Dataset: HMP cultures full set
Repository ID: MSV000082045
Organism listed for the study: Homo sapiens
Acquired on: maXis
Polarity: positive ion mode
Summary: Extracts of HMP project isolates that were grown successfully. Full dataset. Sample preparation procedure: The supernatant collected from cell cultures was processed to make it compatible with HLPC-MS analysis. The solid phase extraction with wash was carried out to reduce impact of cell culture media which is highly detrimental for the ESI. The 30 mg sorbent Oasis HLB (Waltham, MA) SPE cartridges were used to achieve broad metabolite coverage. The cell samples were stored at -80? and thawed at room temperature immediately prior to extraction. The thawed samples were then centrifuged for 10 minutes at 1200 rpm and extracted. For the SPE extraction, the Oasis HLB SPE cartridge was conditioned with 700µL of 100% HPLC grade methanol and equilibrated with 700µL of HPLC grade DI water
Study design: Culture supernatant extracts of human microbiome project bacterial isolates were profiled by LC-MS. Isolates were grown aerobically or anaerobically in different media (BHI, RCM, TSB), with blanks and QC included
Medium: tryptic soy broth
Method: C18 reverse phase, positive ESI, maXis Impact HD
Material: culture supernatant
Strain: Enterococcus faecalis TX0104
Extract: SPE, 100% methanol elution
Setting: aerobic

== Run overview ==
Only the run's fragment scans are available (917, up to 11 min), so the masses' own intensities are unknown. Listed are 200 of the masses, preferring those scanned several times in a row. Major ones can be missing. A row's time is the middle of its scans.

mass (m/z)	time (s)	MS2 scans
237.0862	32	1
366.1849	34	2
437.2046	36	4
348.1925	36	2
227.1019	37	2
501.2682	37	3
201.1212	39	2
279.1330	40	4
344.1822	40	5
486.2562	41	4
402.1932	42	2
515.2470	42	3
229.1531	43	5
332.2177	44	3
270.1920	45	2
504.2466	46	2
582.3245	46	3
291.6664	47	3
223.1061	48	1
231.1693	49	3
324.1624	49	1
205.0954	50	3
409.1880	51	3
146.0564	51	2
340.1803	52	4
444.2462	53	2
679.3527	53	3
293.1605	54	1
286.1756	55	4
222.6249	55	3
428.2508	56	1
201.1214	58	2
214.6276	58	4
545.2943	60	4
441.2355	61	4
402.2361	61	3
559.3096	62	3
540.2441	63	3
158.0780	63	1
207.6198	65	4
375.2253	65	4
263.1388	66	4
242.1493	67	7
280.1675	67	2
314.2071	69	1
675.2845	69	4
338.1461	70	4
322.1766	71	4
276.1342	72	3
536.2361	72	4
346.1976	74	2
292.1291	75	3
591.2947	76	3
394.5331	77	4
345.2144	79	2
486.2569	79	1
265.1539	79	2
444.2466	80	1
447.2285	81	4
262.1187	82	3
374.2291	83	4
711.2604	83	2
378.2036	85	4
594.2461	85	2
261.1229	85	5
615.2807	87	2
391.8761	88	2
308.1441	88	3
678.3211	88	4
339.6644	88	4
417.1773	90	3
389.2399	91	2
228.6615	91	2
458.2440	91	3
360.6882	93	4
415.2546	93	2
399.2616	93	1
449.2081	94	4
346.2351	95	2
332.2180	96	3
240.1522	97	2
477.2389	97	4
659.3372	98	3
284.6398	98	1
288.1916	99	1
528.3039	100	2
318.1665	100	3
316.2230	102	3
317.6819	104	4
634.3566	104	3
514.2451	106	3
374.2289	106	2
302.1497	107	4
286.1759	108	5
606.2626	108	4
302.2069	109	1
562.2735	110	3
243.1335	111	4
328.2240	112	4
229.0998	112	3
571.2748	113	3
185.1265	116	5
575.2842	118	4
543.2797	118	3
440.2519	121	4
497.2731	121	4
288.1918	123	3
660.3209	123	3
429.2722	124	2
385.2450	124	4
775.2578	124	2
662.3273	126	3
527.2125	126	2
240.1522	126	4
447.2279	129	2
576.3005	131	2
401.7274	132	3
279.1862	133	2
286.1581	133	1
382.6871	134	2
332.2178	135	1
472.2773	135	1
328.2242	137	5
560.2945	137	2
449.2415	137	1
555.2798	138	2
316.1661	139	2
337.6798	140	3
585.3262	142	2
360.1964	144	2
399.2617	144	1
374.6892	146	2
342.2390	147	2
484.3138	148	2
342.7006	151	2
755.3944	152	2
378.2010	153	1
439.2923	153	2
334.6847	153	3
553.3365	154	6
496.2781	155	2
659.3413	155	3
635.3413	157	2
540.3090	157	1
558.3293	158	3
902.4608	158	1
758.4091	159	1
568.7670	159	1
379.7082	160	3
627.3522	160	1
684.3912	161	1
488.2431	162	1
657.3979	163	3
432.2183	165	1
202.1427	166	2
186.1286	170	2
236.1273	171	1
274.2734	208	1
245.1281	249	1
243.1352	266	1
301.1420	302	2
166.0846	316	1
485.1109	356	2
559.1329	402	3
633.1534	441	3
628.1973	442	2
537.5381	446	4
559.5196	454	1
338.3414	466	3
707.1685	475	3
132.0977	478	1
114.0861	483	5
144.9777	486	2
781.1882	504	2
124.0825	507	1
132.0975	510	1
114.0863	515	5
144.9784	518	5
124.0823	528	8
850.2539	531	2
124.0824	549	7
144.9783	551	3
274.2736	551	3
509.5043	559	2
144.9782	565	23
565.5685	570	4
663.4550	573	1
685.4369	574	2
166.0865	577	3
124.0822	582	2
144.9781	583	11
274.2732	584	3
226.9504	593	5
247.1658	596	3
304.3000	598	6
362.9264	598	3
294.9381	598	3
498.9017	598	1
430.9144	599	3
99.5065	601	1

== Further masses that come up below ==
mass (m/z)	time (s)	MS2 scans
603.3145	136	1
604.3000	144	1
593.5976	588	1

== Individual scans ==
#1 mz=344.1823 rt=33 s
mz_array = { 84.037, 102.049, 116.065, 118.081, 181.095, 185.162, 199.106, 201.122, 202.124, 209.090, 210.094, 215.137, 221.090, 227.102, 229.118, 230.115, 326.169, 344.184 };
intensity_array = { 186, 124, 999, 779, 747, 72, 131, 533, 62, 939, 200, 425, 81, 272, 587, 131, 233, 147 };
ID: Likely formula C15H25N3O6 ([M+H]+, ion C15H26N3O6+). Confidence 0.99.
Peak assignments:
- 344.184 C15H26N3O6+ (precursor)
- 326.169 C15H24N3O5+ loss of H2O
- 229.118 C10H17N2O4+
- 227.102 C10H15N2O4+
- 215.137 C10H19N2O3+
- 209.090 C10H13N2O3+
- 201.122 C9H17N2O3+
- 199.106 C9H15N2O3+
- 181.095 C9H13N2O2+

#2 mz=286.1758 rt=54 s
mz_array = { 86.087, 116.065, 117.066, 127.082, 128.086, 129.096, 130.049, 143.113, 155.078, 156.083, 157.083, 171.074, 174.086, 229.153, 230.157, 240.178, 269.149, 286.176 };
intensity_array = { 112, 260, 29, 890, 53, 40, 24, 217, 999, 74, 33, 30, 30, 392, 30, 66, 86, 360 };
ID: Likely formula C13H23N3O4 ([M+H]+, ion C13H24N3O4+). Some main peaks are unassigned, so the spectrum may be mixed.

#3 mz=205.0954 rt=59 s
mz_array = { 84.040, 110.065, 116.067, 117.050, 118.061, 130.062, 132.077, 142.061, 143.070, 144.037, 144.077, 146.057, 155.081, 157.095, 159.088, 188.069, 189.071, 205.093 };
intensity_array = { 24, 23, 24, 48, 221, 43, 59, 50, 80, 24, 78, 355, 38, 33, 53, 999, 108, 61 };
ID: Likely Tryptophan, NC(Cc1c[nH]c2ccccc12)C(=O)O (C11H12N2O2, [M+H]+). A better scan would help confirm this. Confidence 0.77.
Possible structures for C11H12N2O2 [M+H]+ (probability):
- Tryptophan, NC(Cc1c[nH]c2ccccc12)C(=O)O: 77%
- something else: 23%
Peak assignments:
- 188.069 C11H10NO2+ loss of NH3

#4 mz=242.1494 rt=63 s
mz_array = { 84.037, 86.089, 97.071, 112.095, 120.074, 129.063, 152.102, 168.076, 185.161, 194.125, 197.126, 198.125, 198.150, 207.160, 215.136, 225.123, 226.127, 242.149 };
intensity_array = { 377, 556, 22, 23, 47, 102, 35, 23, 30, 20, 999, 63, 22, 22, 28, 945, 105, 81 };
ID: Likely formula C11H19N3O3 ([M+H]+, ion C11H20N3O3+). A better scan would help confirm this. Confidence 0.77.
Possible structures for C11H19N3O3 [M+H]+ (probability):
- CC(C)CC1NC(=O)C(CCC(N)=O)NC1=O: 5%
- CCC(C)C(NC(=O)C1CCC(=O)N1)C(N)=O (in silico): 3%
- CC(C)CC(NC(=O)C1CCC(=O)N1)C(N)=O: 3%
- something else: 89%
Peak assignments:
- 242.149 C11H20N3O3+ (precursor)
- 225.123 C11H17N2O3+ loss of NH3
- 197.126 C10H17N2O2+ loss of CH3NO

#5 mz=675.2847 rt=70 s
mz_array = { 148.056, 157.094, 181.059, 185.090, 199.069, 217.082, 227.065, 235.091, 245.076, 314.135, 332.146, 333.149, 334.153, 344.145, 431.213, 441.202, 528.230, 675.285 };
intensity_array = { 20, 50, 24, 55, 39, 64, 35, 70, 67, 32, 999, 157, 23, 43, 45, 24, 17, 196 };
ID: Likely formula C27H42N6O14 ([M+H]+, ion C27H43N6O14+). Confidence 0.98. Likely class: Polypeptides.
Peak assignments:
- 675.285 C27H43N6O14+ (precursor)
- 332.146 C13H22N3O7+

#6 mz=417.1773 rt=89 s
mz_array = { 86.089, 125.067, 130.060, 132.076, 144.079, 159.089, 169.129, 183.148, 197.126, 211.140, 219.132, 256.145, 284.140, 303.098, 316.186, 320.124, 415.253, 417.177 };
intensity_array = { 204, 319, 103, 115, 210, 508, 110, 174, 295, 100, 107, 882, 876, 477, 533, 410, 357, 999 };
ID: [M+H]+ of C20H24N4O6; probably O=C(O)CC(NC(=O)C(Cc1c[nH]c2ccccc12)NC(=O)C1CCCN1)C(=O)O or a near isomer. Confidence 0.77.
Peak assignments:
- 417.177 C20H25N4O6+ (precursor)
- 320.124 C15H18N3O5+ loss of C5H7NO
- 316.186 C17H24N4O2+•
- 303.098 C15H15N2O5+
- 284.140 C16H18N3O2+
- 256.145 C15H18N3O+
- 219.132 C9H19N2O4+
- 197.126 C10H17N2O2+
- 183.148 C10H19N2O+
- 132.076 C4H10N3O2+
- 130.060 C4H8N3O2+

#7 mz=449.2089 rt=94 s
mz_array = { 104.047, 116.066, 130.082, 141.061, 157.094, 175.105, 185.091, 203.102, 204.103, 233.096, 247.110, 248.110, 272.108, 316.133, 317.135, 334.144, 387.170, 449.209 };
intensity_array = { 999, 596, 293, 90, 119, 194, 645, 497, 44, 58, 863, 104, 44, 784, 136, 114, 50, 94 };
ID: [M+H]+ of C18H32N4O7S; a weak lead is CSCCC(NC(=O)C(NC(=O)C(N)C(C)O)C(C)O)C(=O)N1CCCC1C(=O)O or something close to it. Confidence 0.58. Likely class: Carboxylic acids and derivatives.
Peak assignments:
- 449.209 C18H33N4O7S+ (precursor)
- 387.170 C16H27N4O5S+ loss of C2H6O2
- 272.108 C16H18NOS+
- 247.110 C10H19N2O3S+
- 203.102 C8H15N2O4+
- 185.091 C8H13N2O3+

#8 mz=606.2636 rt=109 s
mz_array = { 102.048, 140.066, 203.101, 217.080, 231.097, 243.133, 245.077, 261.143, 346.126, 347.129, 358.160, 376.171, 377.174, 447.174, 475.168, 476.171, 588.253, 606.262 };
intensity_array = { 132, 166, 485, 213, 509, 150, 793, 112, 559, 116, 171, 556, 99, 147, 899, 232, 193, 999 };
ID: Likely formula C24H39N5O13 ([M+H]+, ion C24H40N5O13+). Confidence 0.98.
Peak assignments:
- 606.262 C24H40N5O13+ (precursor)
- 588.253 C24H38N5O12+ loss of H2O
- 376.171 C15H26N3O8+
- 358.160 C15H24N3O7+
- 346.126 C15H22O9+•
- 261.143 C11H21N2O5+
- 245.077 C9H13N2O6+
- 243.133 C11H19N2O4+
- 231.097 C9H15N2O5+
- 217.080 C8H13N2O5+
- 203.101 C8H15N2O4+

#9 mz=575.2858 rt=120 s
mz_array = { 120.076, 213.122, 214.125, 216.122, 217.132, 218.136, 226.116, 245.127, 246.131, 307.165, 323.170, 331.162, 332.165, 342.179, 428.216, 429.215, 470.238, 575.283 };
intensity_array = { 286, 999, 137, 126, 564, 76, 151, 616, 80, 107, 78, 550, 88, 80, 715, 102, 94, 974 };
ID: [M+H]+ of C27H38N6O8; a weak lead is NC(=O)CCC(NC(=O)C1CCCN1C(=O)C1CCCN1C(=O)C(N)Cc1ccccc1)C(=O)NC(CO)C(=O)O or something close to it. Confidence 0.70.
Peak assignments:
- 575.283 C27H39N6O8+ (precursor)
- 470.238 C24H32N5O5+
- 245.127 C14H17N2O2+
- 217.132 C13H17N2O+
- 213.122 C10H17N2O3+
- 120.076 C3H10N3O2+

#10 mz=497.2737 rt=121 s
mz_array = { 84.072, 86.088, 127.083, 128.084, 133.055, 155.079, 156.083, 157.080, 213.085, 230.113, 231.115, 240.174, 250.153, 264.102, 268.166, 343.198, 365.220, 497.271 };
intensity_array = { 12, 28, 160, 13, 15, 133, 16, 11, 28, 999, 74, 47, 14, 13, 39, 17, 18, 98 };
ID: [M+H]+ of C22H36N6O7; a weak lead is CCC(C)C(NC(=O)C1CCCN1C(=O)CN)C(=O)N1CCCC1C(=O)NC(CC(N)=O)C(=O)O or something close to it. Confidence 0.52. Likely class: Polypeptides.
Peak assignments:
- 497.271 C22H37N6O7+ (precursor)
- 240.174 C17H22N+
- 230.113 C9H16N3O4+
- 155.079 C5H9N5O+•

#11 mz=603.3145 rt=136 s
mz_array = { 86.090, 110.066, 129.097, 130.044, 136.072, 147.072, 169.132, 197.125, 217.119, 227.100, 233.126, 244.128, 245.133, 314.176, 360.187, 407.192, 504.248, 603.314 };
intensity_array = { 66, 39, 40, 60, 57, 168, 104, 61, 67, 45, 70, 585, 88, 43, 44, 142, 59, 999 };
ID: [M+H]+ of C29H42N6O8; probably CC(C)C(N)C(=O)N1CCCC1C(=O)NC(Cc1ccc(O)cc1)C(=O)N1CCCC1C(=O)NC(CCC(N)=O)C(=O)O or a near isomer. Confidence 0.77. Likely class: Polypeptides.
Peak assignments:
- 603.314 C29H43N6O8+ (precursor)
- 360.187 C14H26N5O6+
- 314.176 C19H24NO3+
- 244.128 C10H18N3O4+
- 197.125 C5H17N4O4+
- 136.072 C3H10N3O3+

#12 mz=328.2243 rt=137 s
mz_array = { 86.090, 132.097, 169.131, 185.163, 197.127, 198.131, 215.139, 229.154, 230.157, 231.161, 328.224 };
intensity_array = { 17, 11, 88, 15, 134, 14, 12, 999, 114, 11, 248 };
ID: Likely formula C16H29N3O4 ([M+H]+, ion C16H30N3O4+). Confidence 0.99. Likely class: Carboxylic acids and derivatives.
Possible structures for C16H29N3O4 [M+H]+ (probability):
- Diprotin B, CC(C)CC(NC(=O)C1CCCN1C(=O)C(N)C(C)C)C(=O)O: 50%
- CCC(C)C(NC(=O)C1CCCN1C(=O)C(N)C(C)C)C(=O)O: 31%
- something else: 19%
Peak assignments:
- 328.224 C16H30N3O4+ (precursor)
- 229.154 C11H21N2O3+ loss of C5H9NO
- 197.127 C10H17N2O2+

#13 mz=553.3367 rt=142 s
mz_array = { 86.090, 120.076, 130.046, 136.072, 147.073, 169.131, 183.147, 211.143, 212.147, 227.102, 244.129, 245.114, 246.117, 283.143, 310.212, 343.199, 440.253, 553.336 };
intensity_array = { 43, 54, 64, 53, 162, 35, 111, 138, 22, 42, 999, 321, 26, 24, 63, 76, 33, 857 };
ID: Likely formula C26H44N6O7 ([M+H]+, ion C26H45N6O7+). Confidence 0.98.
Possible structures for C26H44N6O7 [M+H]+ (probability):
- CC(C)CC(N)C(=O)N1CCCC1C(=O)NC(C(=O)N1CCCC1C(=O)NC(CCC(N)=O)C(=O)O)C(C)C: 49%
- CCC(C)C(N)C(=O)N1CCCC1C(=O)NC(C(=O)N1CCCC1C(=O)NC(CCC(N)=O)C(=O)O)C(C)C (in silico): 4%
- something else: 47%
Peak assignments:
- 553.336 C26H45N6O7+ (precursor)
- 310.212 C16H28N3O3+
- 244.129 C10H18N3O4+
- 211.143 C11H19N2O2+
- 136.072 C3H10N3O3+
- 120.076 C3H10N3O2+

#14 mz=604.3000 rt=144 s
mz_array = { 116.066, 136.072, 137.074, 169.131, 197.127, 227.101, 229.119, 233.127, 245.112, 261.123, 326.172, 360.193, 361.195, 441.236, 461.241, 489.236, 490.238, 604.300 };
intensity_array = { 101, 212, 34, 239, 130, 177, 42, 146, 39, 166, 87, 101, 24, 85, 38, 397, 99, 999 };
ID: [M+H]+ of C29H41N5O9; probably beta-casochemotide-1, CC(C)C(NC(=O)C1CCCN1C(=O)C(N)Cc1ccc(O)cc1)C(=O)NC(CCC(=O)O)C(=O)N1CCCC1C(=O)O or a near isomer. Confidence 0.77. Likely class: Polypeptides.
Peak assignments:
- 604.300 C29H42N5O9+ (precursor)
- 261.123 C14H17N2O3+
- 245.112 C10H17N2O5+
- 233.127 C13H17N2O2+
- 229.119 C10H17N2O4+
- 227.101 C10H15N2O4+
- 197.127 C10H17N2O2+
- 136.072 C3H10N3O3+

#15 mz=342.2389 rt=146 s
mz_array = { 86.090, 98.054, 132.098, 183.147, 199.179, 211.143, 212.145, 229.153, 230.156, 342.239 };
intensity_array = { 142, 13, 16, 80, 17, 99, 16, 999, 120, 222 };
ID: [M+H]+ of C17H31N3O4: diprotin A, CCC(C)C(N)C(=O)N1CCCC1C(=O)NC(C(=O)O)C(C)CC, or an isomer much like it. Confidence 0.95.
Possible structures for C17H31N3O4 [M+H]+ (probability):
- diprotin A, CCC(C)C(N)C(=O)N1CCCC1C(=O)NC(C(=O)O)C(C)CC: 40%
- Ile-Pro-Leu, CCC(C)C(N)C(=O)N1CCCC1C(=O)NC(CC(C)C)C(=O)O: 6%
- Leu-Pro-Ile, CCC(C)C(NC(=O)C1CCCN1C(=O)C(N)CC(C)C)C(=O)O: 5%
- something else: 49%
Peak assignments:
- 342.239 C17H32N3O4+ (precursor)
- 229.153 C11H21N2O3+
- 211.143 C11H19N2O2+

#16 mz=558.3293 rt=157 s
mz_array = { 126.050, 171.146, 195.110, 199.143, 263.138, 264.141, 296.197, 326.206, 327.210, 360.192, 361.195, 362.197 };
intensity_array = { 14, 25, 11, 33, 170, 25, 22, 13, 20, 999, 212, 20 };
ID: [M+H]+ of C29H43N5O6; probably CC(C)C(N)C(=O)NC(C(=O)N1CCCC1C(=O)N1CCCC1C(=O)NC(Cc1ccccc1)C(=O)O)C(C)C or a near isomer. Confidence 0.78. Likely class: Polypeptides.
Peak assignments:
- 360.192 C19H26N3O4+
- 263.138 C14H19N2O3+

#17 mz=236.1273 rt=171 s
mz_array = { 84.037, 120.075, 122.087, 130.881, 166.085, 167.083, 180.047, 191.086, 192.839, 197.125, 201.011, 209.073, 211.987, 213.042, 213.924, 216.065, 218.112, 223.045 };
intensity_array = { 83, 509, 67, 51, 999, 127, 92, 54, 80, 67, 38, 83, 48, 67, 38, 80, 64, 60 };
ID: Tentatively Phe-C4:0, CCCC(=O)NC(Cc1ccccc1)C(=O)O (C13H17NO3, [M+H]+). A better scan would help confirm this. Confidence 0.67.
Possible structures for C13H17NO3 [M+H]+ (probability):
- Phe-C4:0, CCCC(=O)NC(Cc1ccccc1)C(=O)O: 67%
- 2-(2-methylpropanoylamino)-3-phenylpropanoic acid, CC(C)C(=O)NC(Cc1ccccc1)C(=O)O: 5%
- something else: 28%
Peak assignments:
- 166.085 C9H12NO2+ loss of C4H6O

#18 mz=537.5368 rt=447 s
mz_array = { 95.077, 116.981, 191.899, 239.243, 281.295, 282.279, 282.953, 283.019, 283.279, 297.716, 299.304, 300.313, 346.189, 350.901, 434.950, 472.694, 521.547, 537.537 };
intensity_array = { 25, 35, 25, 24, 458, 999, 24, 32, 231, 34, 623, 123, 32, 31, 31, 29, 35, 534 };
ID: [M+H]+ of C34H68N2O2; a weak lead is N-[2-(hexadecanoylamino)ethyl]hexadecanamide, CCCCCCCCCCCCCCCC(=O)NCCNC(=O)CCCCCCCCCCCCCCC or something close to it. Confidence 0.63. Likely class: Fatty Acyls. A better scan would help confirm this.
Peak assignments:
- 537.537 C34H69N2O2+ (precursor)
- 299.304 C18H39N2O+
- 282.279 C18H36NO+
- 281.295 C18H37N2+

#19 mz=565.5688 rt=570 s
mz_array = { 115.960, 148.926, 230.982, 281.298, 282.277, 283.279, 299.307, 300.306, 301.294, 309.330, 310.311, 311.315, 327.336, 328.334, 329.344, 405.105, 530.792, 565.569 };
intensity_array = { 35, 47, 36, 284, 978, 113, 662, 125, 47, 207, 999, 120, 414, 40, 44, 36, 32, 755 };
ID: [M+H]+ of C36H72N2O2; probably N-[2-(hexadecanoylamino)ethyl]octadecanamide, CCCCCCCCCCCCCCCCCC(=O)NCCNC(=O)CCCCCCCCCCCCCCC or a near isomer. Confidence 0.72. Likely class: Fatty Acyls. A better scan would help confirm this.
Peak assignments:
- 565.569 C36H73N2O2+ (precursor)
- 327.336 C20H43N2O+
- 310.311 C20H40NO+
- 299.307 C18H39N2O+
- 282.277 C18H36NO+

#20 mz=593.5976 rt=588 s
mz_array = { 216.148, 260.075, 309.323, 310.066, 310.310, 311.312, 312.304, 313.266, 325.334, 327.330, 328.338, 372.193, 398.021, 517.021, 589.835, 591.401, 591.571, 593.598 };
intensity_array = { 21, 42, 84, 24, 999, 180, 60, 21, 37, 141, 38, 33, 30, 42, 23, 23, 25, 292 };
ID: [M+H]+ of C38H76N2O2; a weak lead is CCCCCCCCCCCCCCCCCC(=O)NCCNC(=O)CCCCCCCCCCCCCCCCC or something close to it. Confidence 0.61. Likely class: Fatty Acyls. A better scan would help confirm this.
Peak assignments:
- 593.598 C38H77N2O2+ (precursor)
- 310.310 C20H40NO+
- 309.323 C20H41N2+

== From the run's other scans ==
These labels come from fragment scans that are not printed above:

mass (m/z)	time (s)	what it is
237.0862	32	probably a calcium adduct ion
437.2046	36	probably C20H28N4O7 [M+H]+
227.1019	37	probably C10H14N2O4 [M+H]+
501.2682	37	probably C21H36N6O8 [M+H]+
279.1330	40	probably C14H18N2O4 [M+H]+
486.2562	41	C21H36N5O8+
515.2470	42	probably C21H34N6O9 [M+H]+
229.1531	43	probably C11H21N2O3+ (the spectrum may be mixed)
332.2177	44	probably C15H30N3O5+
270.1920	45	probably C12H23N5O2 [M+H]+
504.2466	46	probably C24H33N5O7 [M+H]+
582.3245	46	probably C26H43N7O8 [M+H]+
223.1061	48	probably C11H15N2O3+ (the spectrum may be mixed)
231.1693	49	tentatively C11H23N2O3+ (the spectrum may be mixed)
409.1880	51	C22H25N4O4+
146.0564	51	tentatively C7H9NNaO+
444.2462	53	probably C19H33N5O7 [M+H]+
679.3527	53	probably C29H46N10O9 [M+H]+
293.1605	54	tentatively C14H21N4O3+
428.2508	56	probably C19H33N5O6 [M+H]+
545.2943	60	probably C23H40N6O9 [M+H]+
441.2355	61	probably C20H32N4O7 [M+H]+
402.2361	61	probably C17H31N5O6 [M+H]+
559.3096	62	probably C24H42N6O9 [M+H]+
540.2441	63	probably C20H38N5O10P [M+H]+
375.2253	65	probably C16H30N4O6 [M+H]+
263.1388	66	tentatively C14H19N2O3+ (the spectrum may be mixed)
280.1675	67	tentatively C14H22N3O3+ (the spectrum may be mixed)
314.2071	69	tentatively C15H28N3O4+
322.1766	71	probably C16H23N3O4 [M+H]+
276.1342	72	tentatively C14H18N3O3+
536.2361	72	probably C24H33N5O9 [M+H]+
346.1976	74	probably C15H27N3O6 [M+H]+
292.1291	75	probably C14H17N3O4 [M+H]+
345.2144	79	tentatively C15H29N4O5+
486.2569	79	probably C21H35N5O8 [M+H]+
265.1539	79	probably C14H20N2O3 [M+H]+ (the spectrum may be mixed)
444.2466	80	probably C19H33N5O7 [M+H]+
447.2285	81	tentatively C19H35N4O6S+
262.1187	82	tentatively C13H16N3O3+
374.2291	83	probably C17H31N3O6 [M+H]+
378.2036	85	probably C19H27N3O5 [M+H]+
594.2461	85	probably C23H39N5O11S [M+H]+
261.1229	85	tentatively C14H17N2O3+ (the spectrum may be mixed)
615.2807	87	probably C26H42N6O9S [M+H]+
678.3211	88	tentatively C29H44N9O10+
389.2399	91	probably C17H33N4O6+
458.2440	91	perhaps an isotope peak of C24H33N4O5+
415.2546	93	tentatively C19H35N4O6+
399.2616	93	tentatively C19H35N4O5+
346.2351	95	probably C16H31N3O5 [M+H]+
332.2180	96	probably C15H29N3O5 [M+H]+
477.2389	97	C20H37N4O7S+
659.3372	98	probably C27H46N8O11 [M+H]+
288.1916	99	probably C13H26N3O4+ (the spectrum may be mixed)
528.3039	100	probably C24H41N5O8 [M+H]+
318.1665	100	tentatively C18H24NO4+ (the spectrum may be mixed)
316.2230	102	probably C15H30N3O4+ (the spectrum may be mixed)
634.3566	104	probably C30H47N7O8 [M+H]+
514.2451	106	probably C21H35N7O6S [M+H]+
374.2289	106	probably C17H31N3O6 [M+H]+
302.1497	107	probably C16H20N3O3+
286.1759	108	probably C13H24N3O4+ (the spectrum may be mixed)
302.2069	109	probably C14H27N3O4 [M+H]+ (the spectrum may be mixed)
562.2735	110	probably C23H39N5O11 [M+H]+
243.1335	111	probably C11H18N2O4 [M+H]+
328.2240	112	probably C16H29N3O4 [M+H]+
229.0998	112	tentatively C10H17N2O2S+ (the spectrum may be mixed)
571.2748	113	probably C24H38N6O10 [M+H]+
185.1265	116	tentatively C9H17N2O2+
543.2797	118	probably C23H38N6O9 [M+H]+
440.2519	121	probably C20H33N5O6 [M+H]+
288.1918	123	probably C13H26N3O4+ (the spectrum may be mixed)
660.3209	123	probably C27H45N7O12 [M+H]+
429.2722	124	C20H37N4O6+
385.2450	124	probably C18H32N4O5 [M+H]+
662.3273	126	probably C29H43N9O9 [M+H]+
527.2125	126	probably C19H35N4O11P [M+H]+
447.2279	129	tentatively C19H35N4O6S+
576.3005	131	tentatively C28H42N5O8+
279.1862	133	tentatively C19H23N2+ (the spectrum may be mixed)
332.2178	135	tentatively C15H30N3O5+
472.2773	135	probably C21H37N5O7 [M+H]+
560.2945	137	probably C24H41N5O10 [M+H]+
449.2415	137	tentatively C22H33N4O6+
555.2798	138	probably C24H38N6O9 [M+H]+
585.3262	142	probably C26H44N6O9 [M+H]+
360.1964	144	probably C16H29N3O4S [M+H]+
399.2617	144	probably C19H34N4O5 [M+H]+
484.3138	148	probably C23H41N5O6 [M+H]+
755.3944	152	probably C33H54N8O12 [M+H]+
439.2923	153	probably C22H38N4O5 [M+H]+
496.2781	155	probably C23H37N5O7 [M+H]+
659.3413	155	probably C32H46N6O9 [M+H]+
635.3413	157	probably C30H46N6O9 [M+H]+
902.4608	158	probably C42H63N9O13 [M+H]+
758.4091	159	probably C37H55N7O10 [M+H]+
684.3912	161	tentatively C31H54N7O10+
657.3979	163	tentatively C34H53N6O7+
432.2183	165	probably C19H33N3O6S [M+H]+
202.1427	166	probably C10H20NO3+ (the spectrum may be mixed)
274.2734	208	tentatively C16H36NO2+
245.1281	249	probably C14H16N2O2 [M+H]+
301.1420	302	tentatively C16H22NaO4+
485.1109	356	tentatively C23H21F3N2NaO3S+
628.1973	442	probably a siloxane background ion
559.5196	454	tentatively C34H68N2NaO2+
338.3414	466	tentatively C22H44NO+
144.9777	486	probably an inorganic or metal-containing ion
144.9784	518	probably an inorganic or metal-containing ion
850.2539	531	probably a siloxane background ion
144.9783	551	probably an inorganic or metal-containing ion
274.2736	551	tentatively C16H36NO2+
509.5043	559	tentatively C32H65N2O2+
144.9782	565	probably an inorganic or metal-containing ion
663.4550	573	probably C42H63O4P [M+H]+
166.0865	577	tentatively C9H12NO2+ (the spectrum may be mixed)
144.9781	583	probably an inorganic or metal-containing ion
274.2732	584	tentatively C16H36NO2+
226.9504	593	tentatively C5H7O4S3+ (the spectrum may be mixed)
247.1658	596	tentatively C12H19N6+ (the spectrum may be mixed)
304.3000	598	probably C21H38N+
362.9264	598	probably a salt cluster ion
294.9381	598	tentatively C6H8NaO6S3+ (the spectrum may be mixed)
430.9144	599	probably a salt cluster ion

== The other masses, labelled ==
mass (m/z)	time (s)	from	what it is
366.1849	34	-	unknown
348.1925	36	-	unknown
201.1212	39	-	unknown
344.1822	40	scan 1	probably C15H25N3O6 [M+H]+
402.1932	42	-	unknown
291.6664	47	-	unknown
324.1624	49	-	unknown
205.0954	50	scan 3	likely Tryptophan, C11H12N2O2 [M+H]+
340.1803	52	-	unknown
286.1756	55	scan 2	probably C13H23N3O4 [M+H]+ (the spectrum may be mixed)
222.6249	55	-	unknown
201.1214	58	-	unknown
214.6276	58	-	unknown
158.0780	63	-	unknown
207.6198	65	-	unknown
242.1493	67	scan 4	probably C11H19N3O3 [M+H]+
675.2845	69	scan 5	probably C27H42N6O14 [M+H]+
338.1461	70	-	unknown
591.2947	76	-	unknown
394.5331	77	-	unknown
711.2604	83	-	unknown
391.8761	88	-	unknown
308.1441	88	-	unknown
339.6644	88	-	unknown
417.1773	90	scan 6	likely O=C(O)CC(NC(=O)C(Cc1c[nH]c2ccccc12)NC(=O)C1CCCN1)C(=O)O or an isomer, C20H24N4O6 [M+H]+
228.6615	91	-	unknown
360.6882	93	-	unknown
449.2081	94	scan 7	tentatively CSCCC(NC(=O)C(NC(=O)C(N)C(C)O)C(C)O)C(=O)N1CCCC1C(=O)O or an isomer, C18H32N4O7S [M+H]+
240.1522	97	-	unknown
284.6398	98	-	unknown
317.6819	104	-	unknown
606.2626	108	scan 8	probably C24H39N5O13 [M+H]+
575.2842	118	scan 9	tentatively NC(=O)CCC(NC(=O)C1CCCN1C(=O)C1CCCN1C(=O)C(N)Cc1ccccc1)C(=O)NC(CO)C(=O)O or an isomer, C27H38N6O8 [M+H]+
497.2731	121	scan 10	tentatively CCC(C)C(NC(=O)C1CCCN1C(=O)CN)C(=O)N1CCCC1C(=O)NC(CC(N)=O)C(=O)O or an isomer, C22H36N6O7 [M+H]+
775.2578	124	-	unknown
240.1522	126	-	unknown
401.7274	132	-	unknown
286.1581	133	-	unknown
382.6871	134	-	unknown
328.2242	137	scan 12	probably C16H29N3O4 [M+H]+
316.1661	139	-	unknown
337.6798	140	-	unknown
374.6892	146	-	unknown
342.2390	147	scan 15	diprotin A or an isomer, C17H31N3O4 [M+H]+
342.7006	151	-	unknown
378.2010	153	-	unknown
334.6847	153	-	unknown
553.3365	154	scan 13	probably C26H44N6O7 [M+H]+
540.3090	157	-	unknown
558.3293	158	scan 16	likely CC(C)C(N)C(=O)NC(C(=O)N1CCCC1C(=O)N1CCCC1C(=O)NC(Cc1ccccc1)C(=O)O)C(C)C or an isomer, C29H43N5O6 [M+H]+
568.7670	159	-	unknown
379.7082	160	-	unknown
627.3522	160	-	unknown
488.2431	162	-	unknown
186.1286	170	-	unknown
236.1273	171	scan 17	tentatively Phe-C4:0, C13H17NO3 [M+H]+
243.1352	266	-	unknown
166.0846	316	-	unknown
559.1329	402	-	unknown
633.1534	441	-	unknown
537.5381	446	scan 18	tentatively N-[2-(hexadecanoylamino)ethyl]hexadecanamide or an isomer, C34H68N2O2 [M+H]+, usually a lab contaminant
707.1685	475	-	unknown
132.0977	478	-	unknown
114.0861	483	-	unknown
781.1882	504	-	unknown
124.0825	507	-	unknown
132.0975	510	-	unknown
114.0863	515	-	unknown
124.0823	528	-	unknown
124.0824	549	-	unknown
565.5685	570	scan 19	likely N-[2-(hexadecanoylamino)ethyl]octadecanamide or an isomer, C36H72N2O2 [M+H]+, usually a lab contaminant
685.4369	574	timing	probably [M+Na]+ of the molecule that gives 663.4550 (C42H63O4P)
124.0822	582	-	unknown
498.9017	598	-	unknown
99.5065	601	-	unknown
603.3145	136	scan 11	likely CC(C)C(N)C(=O)N1CCCC1C(=O)NC(Cc1ccc(O)cc1)C(=O)N1CCCC1C(=O)NC(CCC(N)=O)C(=O)O or an isomer, C29H42N6O8 [M+H]+
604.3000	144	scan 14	likely beta-casochemotide-1 or an isomer, C29H41N5O9 [M+H]+
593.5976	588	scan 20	tentatively CCCCCCCCCCCCCCCCCC(=O)NCCNC(=O)CCCCCCCCCCCCCCCCC or an isomer, C38H76N2O2 [M+H]+, usually a lab contaminant

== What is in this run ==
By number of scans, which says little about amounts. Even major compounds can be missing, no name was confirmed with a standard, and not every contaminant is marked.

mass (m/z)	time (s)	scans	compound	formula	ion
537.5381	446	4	tentatively N-[2-(hexadecanoylamino)ethyl]hexadecanamide or an isomer, usually a lab contaminant	C34H68N2O2	[M+H]+
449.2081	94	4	tentatively CSCCC(NC(=O)C(NC(=O)C(N)C(C)O)C(C)O)C(=O)N1CCCC1C(=O)O or an isomer	C18H32N4O7S	[M+H]+
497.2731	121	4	tentatively CCC(C)C(NC(=O)C1CCCN1C(=O)CN)C(=O)N1CCCC1C(=O)NC(CC(N)=O)C(=O)O or an isomer	C22H36N6O7	[M+H]+
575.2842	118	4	tentatively NC(=O)CCC(NC(=O)C1CCCN1C(=O)C1CCCN1C(=O)C(N)Cc1ccccc1)C(=O)NC(CO)C(=O)O or an isomer	C27H38N6O8	[M+H]+
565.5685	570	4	likely N-[2-(hexadecanoylamino)ethyl]octadecanamide or an isomer, usually a lab contaminant	C36H72N2O2	[M+H]+
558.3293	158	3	likely CC(C)C(N)C(=O)NC(C(=O)N1CCCC1C(=O)N1CCCC1C(=O)NC(Cc1ccccc1)C(=O)O)C(C)C or an isomer	C29H43N5O6	[M+H]+
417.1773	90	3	likely O=C(O)CC(NC(=O)C(Cc1c[nH]c2ccccc12)NC(=O)C1CCCN1)C(=O)O or an isomer	C20H24N4O6	[M+H]+
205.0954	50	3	likely Tryptophan	C11H12N2O2	[M+H]+
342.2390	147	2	diprotin A or an isomer	C17H31N3O4	[M+H]+
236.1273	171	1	tentatively Phe-C4:0	C13H17NO3	[M+H]+
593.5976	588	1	tentatively CCCCCCCCCCCCCCCCCC(=O)NCCNC(=O)CCCCCCCCCCCCCCCCC or an isomer, usually a lab contaminant	C38H76N2O2	[M+H]+
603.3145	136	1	likely CC(C)C(N)C(=O)N1CCCC1C(=O)NC(Cc1ccc(O)cc1)C(=O)N1CCCC1C(=O)NC(CCC(N)=O)C(=O)O or an isomer	C29H42N6O8	[M+H]+
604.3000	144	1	likely beta-casochemotide-1 or an isomer	C29H41N5O9	[M+H]+